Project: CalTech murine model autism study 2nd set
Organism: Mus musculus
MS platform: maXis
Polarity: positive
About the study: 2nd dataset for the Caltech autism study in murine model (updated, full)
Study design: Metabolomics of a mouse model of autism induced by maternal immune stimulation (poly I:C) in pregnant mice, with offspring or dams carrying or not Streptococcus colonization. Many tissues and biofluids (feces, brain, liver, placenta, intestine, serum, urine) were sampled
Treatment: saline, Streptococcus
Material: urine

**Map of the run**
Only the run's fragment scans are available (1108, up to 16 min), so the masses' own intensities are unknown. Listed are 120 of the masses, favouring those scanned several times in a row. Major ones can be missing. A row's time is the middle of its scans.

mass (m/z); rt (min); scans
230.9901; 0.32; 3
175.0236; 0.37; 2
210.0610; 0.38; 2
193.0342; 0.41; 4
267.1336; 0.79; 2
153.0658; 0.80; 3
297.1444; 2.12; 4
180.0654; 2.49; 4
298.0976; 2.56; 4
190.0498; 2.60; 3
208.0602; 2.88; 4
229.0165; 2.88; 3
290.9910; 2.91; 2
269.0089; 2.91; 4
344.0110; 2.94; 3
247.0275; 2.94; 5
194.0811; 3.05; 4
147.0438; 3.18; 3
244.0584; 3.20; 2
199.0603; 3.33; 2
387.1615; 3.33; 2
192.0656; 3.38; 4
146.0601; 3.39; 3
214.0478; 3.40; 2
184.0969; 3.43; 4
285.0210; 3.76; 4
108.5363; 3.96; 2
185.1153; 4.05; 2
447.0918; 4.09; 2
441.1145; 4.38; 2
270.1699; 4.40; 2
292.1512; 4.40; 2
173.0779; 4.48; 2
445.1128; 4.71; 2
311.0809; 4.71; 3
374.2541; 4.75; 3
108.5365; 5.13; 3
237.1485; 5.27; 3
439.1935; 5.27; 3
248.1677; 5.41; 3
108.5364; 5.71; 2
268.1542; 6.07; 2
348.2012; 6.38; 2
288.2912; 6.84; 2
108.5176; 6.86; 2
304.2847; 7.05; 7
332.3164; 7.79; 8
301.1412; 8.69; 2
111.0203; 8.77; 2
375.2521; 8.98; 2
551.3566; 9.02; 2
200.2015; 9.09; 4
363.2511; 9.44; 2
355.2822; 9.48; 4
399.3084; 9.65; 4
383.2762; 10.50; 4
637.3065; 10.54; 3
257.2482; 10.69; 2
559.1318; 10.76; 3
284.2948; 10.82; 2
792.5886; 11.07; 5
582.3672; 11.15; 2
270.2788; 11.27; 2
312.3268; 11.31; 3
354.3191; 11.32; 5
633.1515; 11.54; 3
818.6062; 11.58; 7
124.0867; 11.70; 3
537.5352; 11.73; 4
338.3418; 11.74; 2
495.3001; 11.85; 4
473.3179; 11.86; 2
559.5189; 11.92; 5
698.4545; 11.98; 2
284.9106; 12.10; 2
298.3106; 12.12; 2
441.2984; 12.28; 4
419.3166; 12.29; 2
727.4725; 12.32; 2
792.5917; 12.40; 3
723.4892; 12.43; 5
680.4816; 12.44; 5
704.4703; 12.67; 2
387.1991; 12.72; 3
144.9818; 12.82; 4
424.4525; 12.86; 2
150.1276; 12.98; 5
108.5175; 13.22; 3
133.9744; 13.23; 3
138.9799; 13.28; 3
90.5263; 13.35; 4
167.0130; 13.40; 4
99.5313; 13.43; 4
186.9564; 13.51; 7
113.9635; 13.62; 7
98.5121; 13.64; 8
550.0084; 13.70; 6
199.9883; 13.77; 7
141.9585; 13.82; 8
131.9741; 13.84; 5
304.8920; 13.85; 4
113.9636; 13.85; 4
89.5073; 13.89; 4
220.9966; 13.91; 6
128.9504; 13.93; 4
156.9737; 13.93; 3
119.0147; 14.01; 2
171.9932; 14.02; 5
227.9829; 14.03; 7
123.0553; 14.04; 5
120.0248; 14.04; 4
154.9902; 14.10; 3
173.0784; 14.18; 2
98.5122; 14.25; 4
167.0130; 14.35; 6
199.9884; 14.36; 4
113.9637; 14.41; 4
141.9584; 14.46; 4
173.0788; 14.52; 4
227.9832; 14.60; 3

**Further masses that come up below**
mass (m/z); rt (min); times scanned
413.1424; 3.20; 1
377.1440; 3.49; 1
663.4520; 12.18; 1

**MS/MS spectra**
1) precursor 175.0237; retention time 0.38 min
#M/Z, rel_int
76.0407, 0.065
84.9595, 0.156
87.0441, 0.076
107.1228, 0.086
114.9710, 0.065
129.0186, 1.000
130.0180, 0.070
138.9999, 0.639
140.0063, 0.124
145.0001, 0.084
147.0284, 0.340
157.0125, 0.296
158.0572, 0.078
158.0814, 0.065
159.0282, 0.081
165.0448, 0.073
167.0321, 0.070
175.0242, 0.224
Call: [M+H-H2O]+ of C6H8O7; best candidate, uncertain: Citric acid, O=C(O)CC(O)(CC(=O)O)C(=O)O. A better scan would help confirm this. Estimated probability 0.63.
Annotated peaks:
- 87.0441 C4H7O2+ (loss of C2O4)
- 129.0186 C5H5O4+ (loss of CH2O2)
- 147.0284 C5H7O5+ (loss of CO)
- 157.0125 C6H5O5+ (loss of H2O)
- 175.0242 C6H7O6+ (precursor)
Structure candidates, most likely first:
- Citric acid, O=C(O)CC(O)(CC(=O)O)C(=O)O as [M+H-H2O]+ 0.63
- Aconitic acid, O=C(O)C=C(CC(=O)O)C(=O)O as [M+H]+ 0.07
- other 0.30

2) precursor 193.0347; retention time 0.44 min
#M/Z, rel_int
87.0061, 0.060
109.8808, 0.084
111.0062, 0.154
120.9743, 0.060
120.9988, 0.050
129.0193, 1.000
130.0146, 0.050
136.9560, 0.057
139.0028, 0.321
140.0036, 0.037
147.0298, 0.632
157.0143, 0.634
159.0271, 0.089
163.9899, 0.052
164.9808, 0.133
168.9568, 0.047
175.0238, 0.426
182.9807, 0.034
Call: Appears at about the same time as scan 1, and together they fit one molecule, C6H8O7, as [M+H-H2O]+ there and [M+H]+ here. [M+H]+, C6H8O7, C(C(=O)O)C(O)(CC(=O)O)C(=O)O, Citric acid [level 2]. Class: Organic acids and derivatives / Carboxylic acids and derivatives.
Annotated peaks:
- 129.0193 C5H5O4+ (loss of CH2O2 + H2O)
- 147.0298 C5H7O5+ (loss of CH2O2)
- 157.0143 C6H5O5+ (loss of 2 H2O)
- 175.0238 C6H7O6+ (loss of H2O)

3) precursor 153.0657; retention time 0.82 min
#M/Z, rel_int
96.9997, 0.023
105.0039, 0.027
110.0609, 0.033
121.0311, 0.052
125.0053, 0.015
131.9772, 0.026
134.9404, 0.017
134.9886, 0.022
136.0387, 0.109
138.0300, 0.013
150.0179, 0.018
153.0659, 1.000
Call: Ion C7H9N2O2+, likely [M+H]+ of C7H8N2O2; structure open.

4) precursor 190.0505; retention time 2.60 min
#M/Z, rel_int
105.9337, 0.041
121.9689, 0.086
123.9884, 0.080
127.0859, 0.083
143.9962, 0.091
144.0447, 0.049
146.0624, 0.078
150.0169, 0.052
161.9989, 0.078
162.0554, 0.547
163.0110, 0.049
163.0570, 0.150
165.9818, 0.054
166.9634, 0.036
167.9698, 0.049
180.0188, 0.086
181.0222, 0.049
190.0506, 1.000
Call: Ion C10H8NO3+, likely [M+H]+ of C10H7NO3; structure open.

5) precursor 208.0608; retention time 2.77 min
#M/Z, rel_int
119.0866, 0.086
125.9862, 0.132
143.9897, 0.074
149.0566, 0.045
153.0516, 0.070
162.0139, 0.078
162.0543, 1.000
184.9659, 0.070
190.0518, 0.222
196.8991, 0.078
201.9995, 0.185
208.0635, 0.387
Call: Ion C10H10NO4+, likely [M+H]+ of C10H9NO4; structure open. A better scan would help confirm this. Estimated probability 0.91.
Annotated peaks:
- 162.0543 C9H8NO2+ (loss of CH2O2)
Structure candidates for C10H9NO4 [M+H]+, most likely first:
- 2-(6-hydroxy-2-oxo-1,3-dihydroindol-3-yl)acetic acid, O=C(O)CC1C(=O)Nc2cc(O)ccc21 0.07
- 2-(7-hydroxy-2-oxo-1,3-dihydroindol-3-yl)acetic acid, O=C(O)CC1C(=O)Nc2c(O)cccc21 0.06
- 2-(5-hydroxy-2-oxo-1,3-dihydroindol-3-yl)acetic acid, O=C(O)CC1C(=O)Nc2ccc(O)cc21 (in silico) 0.04
- other 0.83

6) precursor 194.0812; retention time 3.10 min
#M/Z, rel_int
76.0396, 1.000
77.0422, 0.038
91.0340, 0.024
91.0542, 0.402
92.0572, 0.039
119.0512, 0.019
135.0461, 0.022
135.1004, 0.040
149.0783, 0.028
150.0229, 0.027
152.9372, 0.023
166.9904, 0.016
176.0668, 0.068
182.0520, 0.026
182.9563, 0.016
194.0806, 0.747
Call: [M+H]+ of Phenylacetylglycine (C10H11NO3); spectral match. O=C(O)CN=C(O)Cc1ccccc1. Class: Organic acids and derivatives / Carboxylic acids and derivatives.
Annotated peaks:
- 76.0396 C2H6NO2+ (loss of C8H6O)
- 91.0542 C7H7+ benzyl/tropylium
- 194.0806 C10H12NO3+ (precursor)

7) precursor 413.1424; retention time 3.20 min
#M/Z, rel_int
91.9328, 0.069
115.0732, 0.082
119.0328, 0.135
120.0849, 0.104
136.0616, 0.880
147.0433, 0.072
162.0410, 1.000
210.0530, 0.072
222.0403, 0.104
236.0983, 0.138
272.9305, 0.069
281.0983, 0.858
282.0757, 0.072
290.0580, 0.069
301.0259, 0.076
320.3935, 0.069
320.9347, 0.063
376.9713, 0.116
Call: [M+H]+ of C15H20N6O8; probably N6-Threonylcarbamoyladenosine, CC(O)C(NC(=O)Nc1ncnc2c1ncn2C1OC(CO)C(O)C1O)C(=O)O or a near isomer. Estimated probability 0.88. Class: Purine nucleosides.
Annotated peaks:
- 147.0433 C9H7O2+
- 236.0983 C6H14N5O5+ (loss of C9H7NO3)
Structure candidates for C15H20N6O8 [M+H]+, most likely first:
- N6-Threonylcarbamoyladenosine, CC(O)C(NC(=O)Nc1ncnc2c1ncn2C1OC(CO)C(O)C1O)C(=O)O 0.36
- other 0.64

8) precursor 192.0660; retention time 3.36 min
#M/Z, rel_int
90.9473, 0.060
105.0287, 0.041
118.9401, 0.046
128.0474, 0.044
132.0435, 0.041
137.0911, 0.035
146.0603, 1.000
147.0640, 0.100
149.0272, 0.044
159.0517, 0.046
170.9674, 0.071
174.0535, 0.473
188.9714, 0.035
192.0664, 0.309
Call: Ion C10H10NO3+, likely [M+H]+ of C10H9NO3; structure open. A better scan would help confirm this. Estimated probability 0.81.
Annotated peaks:
- 132.0435 C8H6NO+ (loss of C2H4O2)
- 146.0603 C9H8NO+ (loss of CH2O2)
- 192.0664 C10H10NO3+ (precursor)
Structure candidates for C10H9NO3 [M+H]+, most likely first:
- 5-hydroxyindole-3-acetic acid, O=C(O)Cc1c[nH]c2ccc(O)cc12 0.27
- other 0.73

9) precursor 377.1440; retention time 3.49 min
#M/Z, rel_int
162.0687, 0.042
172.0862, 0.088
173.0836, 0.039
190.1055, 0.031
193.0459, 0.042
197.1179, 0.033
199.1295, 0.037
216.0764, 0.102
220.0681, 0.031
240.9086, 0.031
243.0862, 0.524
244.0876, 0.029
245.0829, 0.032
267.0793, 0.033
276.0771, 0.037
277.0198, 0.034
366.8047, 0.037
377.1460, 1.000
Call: [M+H]+ of C17H20N4O6; best candidate, uncertain: Riboflavin, Cc1cc2nc3c(=O)[nH]c(=O)nc-3n(CC(O)C(O)C(O)CO)c2cc1C. Estimated probability 0.57. Class: Pteridines and derivatives.
Annotated peaks:
- 172.0862 C10H10N3+
- 193.0459 C5H9N2O6+ (loss of C12H12N2)
- 197.1179 C11H17O3+ (loss of C6H4N4O3)
- 216.0764 C11H10N3O2+ (loss of C6H11NO4)
- 276.0771 C16H10N3O2+
- 377.1460 C17H21N4O6+ (precursor)
Structure candidates for C17H20N4O6 [M+H]+, most likely first:
- Riboflavin, Cc1cc2nc3c(=O)[nH]c(=O)nc-3n(CC(O)C(O)C(O)CO)c2cc1C 0.57
- Cc1ccc2c(nc3c(=O)[nH]c(=O)nc-3n2CC(O)C(O)C(O)CO)c1C 0.05
- other 0.38

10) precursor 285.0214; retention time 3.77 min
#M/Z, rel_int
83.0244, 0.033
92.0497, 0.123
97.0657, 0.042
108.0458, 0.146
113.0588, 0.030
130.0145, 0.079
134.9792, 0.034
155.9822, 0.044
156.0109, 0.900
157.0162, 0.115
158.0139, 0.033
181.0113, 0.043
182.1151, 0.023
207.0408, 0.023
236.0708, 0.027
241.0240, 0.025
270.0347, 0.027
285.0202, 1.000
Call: [M+H]+ of C10H9ClN4O2S: Sulfachloropyridazine, Nc1ccc(S(=O)(=O)Nc2ccc(Cl)nn2)cc1, or an isomer much like it. Estimated probability 0.90. Class: Benzene and substituted derivatives.
Annotated peaks:
- 92.0497 C6H6N+ (loss of C4H4ClN3O2S)
- 97.0657 C6H9O+ (loss of C4HClN4OS)
- 108.0458 C6H6NO+ (loss of C4H4ClN3OS)
- 156.0109 C6H6NO2S+ (loss of C4H4ClN3)
- 285.0202 C10H10ClN4O2S+ (precursor)
Structure candidates for C10H9ClN4O2S [M+H]+, most likely first:
- Sulfachloropyridazine, Nc1ccc(S(=O)(=O)Nc2ccc(Cl)nn2)cc1 0.43
- Sulfaclozine, Nc1ccc(S(=O)(=O)Nc2cncc(Cl)n2)cc1 0.04
- other 0.53

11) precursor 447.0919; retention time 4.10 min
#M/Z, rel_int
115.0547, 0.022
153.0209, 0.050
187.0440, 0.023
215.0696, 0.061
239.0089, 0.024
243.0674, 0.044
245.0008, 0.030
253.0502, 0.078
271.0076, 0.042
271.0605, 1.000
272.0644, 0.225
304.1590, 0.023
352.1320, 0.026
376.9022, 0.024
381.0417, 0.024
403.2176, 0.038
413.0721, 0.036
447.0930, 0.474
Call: Ion C21H19O11+, likely [M+H]+ of C21H18O11; structure open. Estimated probability 0.86.
Annotated peaks:
- 215.0696 C13H11O3+
- 243.0674 C14H11O4+
- 253.0502 C15H9O4+ (loss of C6H10O7)
- 271.0076 C10H7O9+ (loss of C11H12O2)
- 271.0605 C15H11O5+ (loss of C6H8O6)
- 447.0930 C21H19O11+ (precursor)
Structure candidates for C21H18O11 [M+H]+, most likely first:
- O=C(O)C1OC(Oc2cc(O)c3c(=O)c(-c4ccc(O)cc4)coc3c2)C(O)C(O)C1O 0.16
- other 0.84

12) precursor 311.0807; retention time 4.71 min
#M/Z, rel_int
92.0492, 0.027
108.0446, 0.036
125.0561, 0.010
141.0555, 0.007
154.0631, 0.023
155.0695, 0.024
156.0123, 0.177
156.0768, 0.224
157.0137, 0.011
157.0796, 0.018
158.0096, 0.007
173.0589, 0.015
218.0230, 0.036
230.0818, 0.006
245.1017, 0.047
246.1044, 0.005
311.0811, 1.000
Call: Putatively Sulfadimethoxine (C12H14N4O4S, [M+H]+): COc1cc(NS(=O)(=O)c2ccc(N)cc2)nc(OC)n1 Ambiguous: Sulfadoxine (COc1ncnc(NS(=O)(=O)c2ccc(N)cc2)c1OC) fits too. Belongs to Benzenoids / Benzene and substituted derivatives.
Annotated peaks:
- 92.0492 C6H6N+
- 108.0446 C6H6NO+
- 154.0631 C8H10O3+•
- 156.0123 C6H6NO2S+ (loss of C6H9N3O2)
- 156.0768 C6H10N3O2+ (loss of C6H5NO2S)
- 218.0230 C6H8N3O4S+ (loss of C6H7N)
- 311.0811 C12H15N4O4S+ (precursor)

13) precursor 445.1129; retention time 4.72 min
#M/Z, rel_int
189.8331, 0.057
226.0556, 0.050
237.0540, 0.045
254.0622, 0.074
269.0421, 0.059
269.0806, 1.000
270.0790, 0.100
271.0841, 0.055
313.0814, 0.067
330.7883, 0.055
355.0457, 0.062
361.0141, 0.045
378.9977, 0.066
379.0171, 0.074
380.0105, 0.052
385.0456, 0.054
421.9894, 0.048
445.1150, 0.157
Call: [M+H]+ of C22H20O10; a weak lead is Formononetin 7-O-glucuronide, COc1ccc(-c2coc3cc(OC4OC(C(=O)O)C(O)C(O)C4O)ccc3c2=O)cc1 or something close to it. Estimated probability 0.56. Class: Isoflavonoids. A better scan would help confirm this.
Annotated peaks:
- 237.0540 C15H9O3+
- 269.0806 C16H13O4+ (loss of C6H8O6)
- 355.0457 C18H11O8+ (loss of C4H10O2)
- 445.1150 C22H21O10+ (precursor)

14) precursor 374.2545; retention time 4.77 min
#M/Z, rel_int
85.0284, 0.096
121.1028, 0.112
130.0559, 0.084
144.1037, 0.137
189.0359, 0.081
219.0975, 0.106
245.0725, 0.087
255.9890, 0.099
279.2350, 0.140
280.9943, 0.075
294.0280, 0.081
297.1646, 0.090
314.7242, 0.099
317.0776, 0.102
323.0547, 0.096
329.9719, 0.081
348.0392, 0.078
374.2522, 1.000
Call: Lipid: CAR 12:1;O2 (C19H35NO6, [M+H]+).
Annotated peaks:
- 85.0284 C4H5O2+
- 374.2522 C19H36NO6+ (precursor)

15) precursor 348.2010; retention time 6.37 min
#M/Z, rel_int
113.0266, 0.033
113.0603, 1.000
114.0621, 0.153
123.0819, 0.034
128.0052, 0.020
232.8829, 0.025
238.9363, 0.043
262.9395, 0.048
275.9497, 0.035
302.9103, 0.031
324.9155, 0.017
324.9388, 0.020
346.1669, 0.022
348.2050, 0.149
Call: [M+NH4]+ of C16H26O7, probably Tetraethylene glycol dimethacrylate, C=C(C)C(=O)OCCOCCOCCOCCOC(=O)C(=C)C. Estimated probability 0.70.
Annotated peaks:
- 113.0603 C6H9O2+ (*CCOC(=O)C(=C)C)
- 348.2050 C16H30NO7+ (precursor)
Structure candidates for C16H26O7 [M+NH4]+, most likely first:
- Tetraethylene glycol dimethacrylate, C=C(C)C(=O)OCCOCCOCCOCCOC(=O)C(=C)C 0.70
- other 0.30

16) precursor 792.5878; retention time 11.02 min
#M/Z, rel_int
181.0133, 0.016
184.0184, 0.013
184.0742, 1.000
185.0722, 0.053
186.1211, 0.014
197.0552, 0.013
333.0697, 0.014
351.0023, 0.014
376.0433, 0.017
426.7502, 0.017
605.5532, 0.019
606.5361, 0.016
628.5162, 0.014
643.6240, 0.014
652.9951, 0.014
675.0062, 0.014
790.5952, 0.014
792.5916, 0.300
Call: Lipid: PC O-38:6 (C46H82NO7P, [M+H]+). Only the total of carbons and double bonds is known.
Annotated peaks:
- 184.0742 C5H15NO4P+
- 792.5916 C46H83NO7P+ (precursor)

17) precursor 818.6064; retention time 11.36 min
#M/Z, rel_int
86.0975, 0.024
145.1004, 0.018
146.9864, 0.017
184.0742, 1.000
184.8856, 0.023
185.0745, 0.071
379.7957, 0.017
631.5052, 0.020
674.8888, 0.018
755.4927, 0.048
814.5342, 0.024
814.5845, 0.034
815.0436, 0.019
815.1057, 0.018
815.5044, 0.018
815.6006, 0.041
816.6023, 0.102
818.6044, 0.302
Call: Lipid: PC O-40:7 (C48H84NO7P, [M+H]+).
Annotated peaks:
- 184.0742 C5H15NO4P+

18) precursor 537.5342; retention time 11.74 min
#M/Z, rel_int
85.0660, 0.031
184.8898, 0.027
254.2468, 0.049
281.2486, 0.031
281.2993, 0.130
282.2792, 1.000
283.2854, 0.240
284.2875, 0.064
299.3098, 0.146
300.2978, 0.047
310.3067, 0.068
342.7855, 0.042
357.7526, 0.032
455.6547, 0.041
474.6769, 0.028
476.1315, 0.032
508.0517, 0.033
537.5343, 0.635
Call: Ion C34H69N2O2+, likely [M+H]+ of C34H68N2O2; structure open. A better scan would help confirm this. Estimated probability 0.73.
Annotated peaks:
- 254.2468 C16H32NO+
- 282.2792 C18H36NO+
- 537.5343 C34H69N2O2+ (precursor)
Structure candidates for C34H68N2O2 [M+H]+, most likely first:
- N-[2-(hexadecanoylamino)ethyl]hexadecanamide, CCCCCCCCCCCCCCCC(=O)NCCNC(=O)CCCCCCCCCCCCCCC 0.26
- 2-hexyl-N-[2-(2-hexyldecanoylamino)ethyl]decanamide, CCCCCCCCC(CCCCCC)C(=O)NCCNC(=O)C(CCCCCC)CCCCCCCC 0.04
- other 0.70

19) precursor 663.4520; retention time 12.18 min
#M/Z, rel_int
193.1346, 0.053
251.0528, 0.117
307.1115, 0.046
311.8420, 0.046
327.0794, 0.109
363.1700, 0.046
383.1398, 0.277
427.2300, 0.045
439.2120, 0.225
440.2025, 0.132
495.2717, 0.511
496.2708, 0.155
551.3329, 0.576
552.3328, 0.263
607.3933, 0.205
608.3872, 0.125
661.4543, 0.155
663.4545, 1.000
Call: [M+H]+ of C42H63O4P; a weak lead is Tris(2,4-di-tert-butylphenyl)phosphate, CC(C)(C)c1ccc(OP(=O)(Oc2ccc(C(C)(C)C)cc2C(C)(C)C)Oc2ccc(C(C)(C)C)cc2C(C)(C)C)c(C(C)(C)C)c1 or something close to it.

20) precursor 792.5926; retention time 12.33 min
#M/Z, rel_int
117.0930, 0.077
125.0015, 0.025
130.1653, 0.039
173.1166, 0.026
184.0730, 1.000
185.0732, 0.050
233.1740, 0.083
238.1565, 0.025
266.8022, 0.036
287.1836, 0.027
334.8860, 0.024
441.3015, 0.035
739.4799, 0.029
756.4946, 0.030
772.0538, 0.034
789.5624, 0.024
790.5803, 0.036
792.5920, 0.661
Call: Level 3: PC O-38:6 | C46H82NO7P | [M+H]+.
Annotated peaks:
- 184.0730 C5H15NO4P+
- 233.1740 C12H25O4+
- 792.5920 C46H83NO7P+ (precursor)

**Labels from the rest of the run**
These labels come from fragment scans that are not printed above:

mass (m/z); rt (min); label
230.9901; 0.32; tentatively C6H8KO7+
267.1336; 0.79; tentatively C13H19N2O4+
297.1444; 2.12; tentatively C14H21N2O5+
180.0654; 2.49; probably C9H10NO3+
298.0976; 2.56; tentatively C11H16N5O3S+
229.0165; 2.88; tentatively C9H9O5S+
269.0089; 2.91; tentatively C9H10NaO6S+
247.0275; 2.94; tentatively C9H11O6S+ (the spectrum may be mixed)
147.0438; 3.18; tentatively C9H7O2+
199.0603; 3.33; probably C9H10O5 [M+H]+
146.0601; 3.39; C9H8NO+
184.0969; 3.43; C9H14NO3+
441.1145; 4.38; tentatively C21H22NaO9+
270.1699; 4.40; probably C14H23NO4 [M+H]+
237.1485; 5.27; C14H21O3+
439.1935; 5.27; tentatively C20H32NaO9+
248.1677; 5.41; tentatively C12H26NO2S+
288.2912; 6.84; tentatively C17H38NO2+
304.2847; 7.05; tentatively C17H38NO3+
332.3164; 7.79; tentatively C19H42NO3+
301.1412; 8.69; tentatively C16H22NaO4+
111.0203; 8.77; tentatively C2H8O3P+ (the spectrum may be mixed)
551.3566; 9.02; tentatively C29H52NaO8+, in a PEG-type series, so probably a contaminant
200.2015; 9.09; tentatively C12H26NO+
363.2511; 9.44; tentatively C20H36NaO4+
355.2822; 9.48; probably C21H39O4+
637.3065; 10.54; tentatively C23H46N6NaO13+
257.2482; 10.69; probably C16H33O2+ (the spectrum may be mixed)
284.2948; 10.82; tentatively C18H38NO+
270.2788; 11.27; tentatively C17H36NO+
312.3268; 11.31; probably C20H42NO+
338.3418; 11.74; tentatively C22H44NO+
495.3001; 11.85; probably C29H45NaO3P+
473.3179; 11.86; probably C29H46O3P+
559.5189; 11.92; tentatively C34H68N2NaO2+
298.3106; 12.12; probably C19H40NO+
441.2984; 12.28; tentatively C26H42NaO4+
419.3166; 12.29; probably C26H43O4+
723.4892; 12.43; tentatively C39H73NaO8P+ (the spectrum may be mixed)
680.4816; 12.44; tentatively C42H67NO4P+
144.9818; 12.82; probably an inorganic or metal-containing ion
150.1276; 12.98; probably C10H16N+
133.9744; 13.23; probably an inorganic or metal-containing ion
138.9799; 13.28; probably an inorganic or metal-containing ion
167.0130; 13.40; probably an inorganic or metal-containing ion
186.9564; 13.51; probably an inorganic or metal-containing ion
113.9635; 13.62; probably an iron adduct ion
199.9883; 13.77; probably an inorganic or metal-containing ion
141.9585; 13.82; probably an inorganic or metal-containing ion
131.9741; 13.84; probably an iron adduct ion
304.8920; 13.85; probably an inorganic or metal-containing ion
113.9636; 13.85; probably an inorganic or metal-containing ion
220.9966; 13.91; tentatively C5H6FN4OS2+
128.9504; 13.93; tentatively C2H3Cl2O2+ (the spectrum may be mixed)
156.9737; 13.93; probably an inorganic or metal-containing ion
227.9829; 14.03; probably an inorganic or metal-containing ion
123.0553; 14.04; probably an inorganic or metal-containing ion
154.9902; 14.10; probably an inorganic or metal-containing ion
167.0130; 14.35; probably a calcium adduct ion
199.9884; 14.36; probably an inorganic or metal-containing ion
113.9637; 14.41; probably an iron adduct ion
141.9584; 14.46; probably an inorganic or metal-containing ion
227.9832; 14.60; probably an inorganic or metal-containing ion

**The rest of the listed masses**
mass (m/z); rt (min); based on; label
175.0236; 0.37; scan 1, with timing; probably [M+H-H2O]+ of the molecule that gives 193.0342 (putatively Citric acid)
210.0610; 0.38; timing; probably [M+NH4]+ of the molecule that gives 193.0342 (putatively Citric acid)
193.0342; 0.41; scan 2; putatively Citric acid, C6H8O7 [M+H]+
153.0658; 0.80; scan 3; probably C7H8N2O2 [M+H]+
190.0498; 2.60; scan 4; probably C10H7NO3 [M+H]+
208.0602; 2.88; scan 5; probably C10H9NO4 [M+H]+
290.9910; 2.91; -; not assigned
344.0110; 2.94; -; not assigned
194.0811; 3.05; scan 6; putatively Phenylacetylglycine, C10H11NO3 [M+H]+
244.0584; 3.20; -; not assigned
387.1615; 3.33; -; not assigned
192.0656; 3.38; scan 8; probably C10H9NO3 [M+H]+
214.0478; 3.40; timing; probably [M+Na]+ of the molecule that gives 192.0656 (C10H9NO3)
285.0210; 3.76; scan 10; Sulfachloropyridazine or an isomer, C10H9ClN4O2S [M+H]+, often an added standard
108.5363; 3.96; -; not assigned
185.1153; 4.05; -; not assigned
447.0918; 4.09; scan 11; probably C21H18O11 [M+H]+
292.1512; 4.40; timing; probably [M+Na]+ of the molecule that gives 270.1699 (C14H23NO4)
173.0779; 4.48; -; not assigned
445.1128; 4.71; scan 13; tentatively Formononetin 7-O-glucuronide or an isomer, C22H20O10 [M+H]+
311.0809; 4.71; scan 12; putatively Sulfadimethoxine or an isomer, C12H14N4O4S [M+H]+, often an added standard
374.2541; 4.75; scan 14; CAR 12:1;O2, C19H35NO6 [M+H]+
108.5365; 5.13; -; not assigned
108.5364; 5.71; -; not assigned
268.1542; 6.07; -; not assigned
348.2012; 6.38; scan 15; likely Tetraethylene glycol dimethacrylate, C16H26O7 [M+NH4]+, usually a lab contaminant
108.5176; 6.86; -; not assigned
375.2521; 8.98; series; probably a PEG-type polymer or detergent, in a series with steps of C2H4O
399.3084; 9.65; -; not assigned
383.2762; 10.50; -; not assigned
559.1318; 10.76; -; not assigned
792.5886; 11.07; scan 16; PC O-38:6, C46H82NO7P [M+H]+
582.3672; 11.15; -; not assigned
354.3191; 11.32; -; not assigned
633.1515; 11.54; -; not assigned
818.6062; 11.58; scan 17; PC O-40:7, C48H84NO7P [M+H]+
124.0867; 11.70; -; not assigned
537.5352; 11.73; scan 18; probably C34H68N2O2 [M+H]+
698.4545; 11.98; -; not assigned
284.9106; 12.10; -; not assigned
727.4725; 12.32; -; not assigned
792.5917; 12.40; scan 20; PC O-38:6, C46H82NO7P [M+H]+
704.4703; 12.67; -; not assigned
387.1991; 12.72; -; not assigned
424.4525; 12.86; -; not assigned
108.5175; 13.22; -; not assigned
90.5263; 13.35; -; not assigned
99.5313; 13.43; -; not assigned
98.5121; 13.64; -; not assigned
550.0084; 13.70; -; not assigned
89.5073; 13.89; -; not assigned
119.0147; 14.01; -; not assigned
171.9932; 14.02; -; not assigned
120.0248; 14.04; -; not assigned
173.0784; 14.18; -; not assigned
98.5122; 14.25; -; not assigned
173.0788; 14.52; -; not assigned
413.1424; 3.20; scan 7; likely N6-Threonylcarbamoyladenosine or an isomer, C15H20N6O8 [M+H]+
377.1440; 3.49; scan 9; tentatively Riboflavin, C17H20N4O6 [M+H]+
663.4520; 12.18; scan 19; tentatively Tris(2,4-di-tert-butylphenyl)phosphate or an isomer, C42H63O4P [M+H]+, usually a lab contaminant

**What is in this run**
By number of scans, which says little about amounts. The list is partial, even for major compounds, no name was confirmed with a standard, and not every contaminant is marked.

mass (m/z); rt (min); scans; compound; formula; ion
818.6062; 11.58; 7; PC O-40:7; C48H84NO7P; [M+H]+
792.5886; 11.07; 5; PC O-38:6; C46H82NO7P; [M+H]+
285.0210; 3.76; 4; Sulfachloropyridazine or an isomer, often an added standard; C10H9ClN4O2S; [M+H]+
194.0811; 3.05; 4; putatively Phenylacetylglycine; C10H11NO3; [M+H]+
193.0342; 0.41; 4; putatively Citric acid; C6H8O7; [M+H]+
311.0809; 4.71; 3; putatively Sulfadimethoxine or an isomer, often an added standard; C12H14N4O4S; [M+H]+
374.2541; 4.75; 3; CAR 12:1;O2; C19H35NO6; [M+H]+
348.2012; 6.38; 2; likely Tetraethylene glycol dimethacrylate, usually a lab contaminant; C16H26O7; [M+NH4]+
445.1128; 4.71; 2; tentatively Formononetin 7-O-glucuronide or an isomer; C22H20O10; [M+H]+
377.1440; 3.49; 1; tentatively Riboflavin; C17H20N4O6; [M+H]+
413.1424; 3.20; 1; likely N6-Threonylcarbamoyladenosine or an isomer; C15H20N6O8; [M+H]+
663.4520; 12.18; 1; tentatively Tris(2,4-di-tert-butylphenyl)phosphate or an isomer, usually a lab contaminant; C42H63O4P; [M+H]+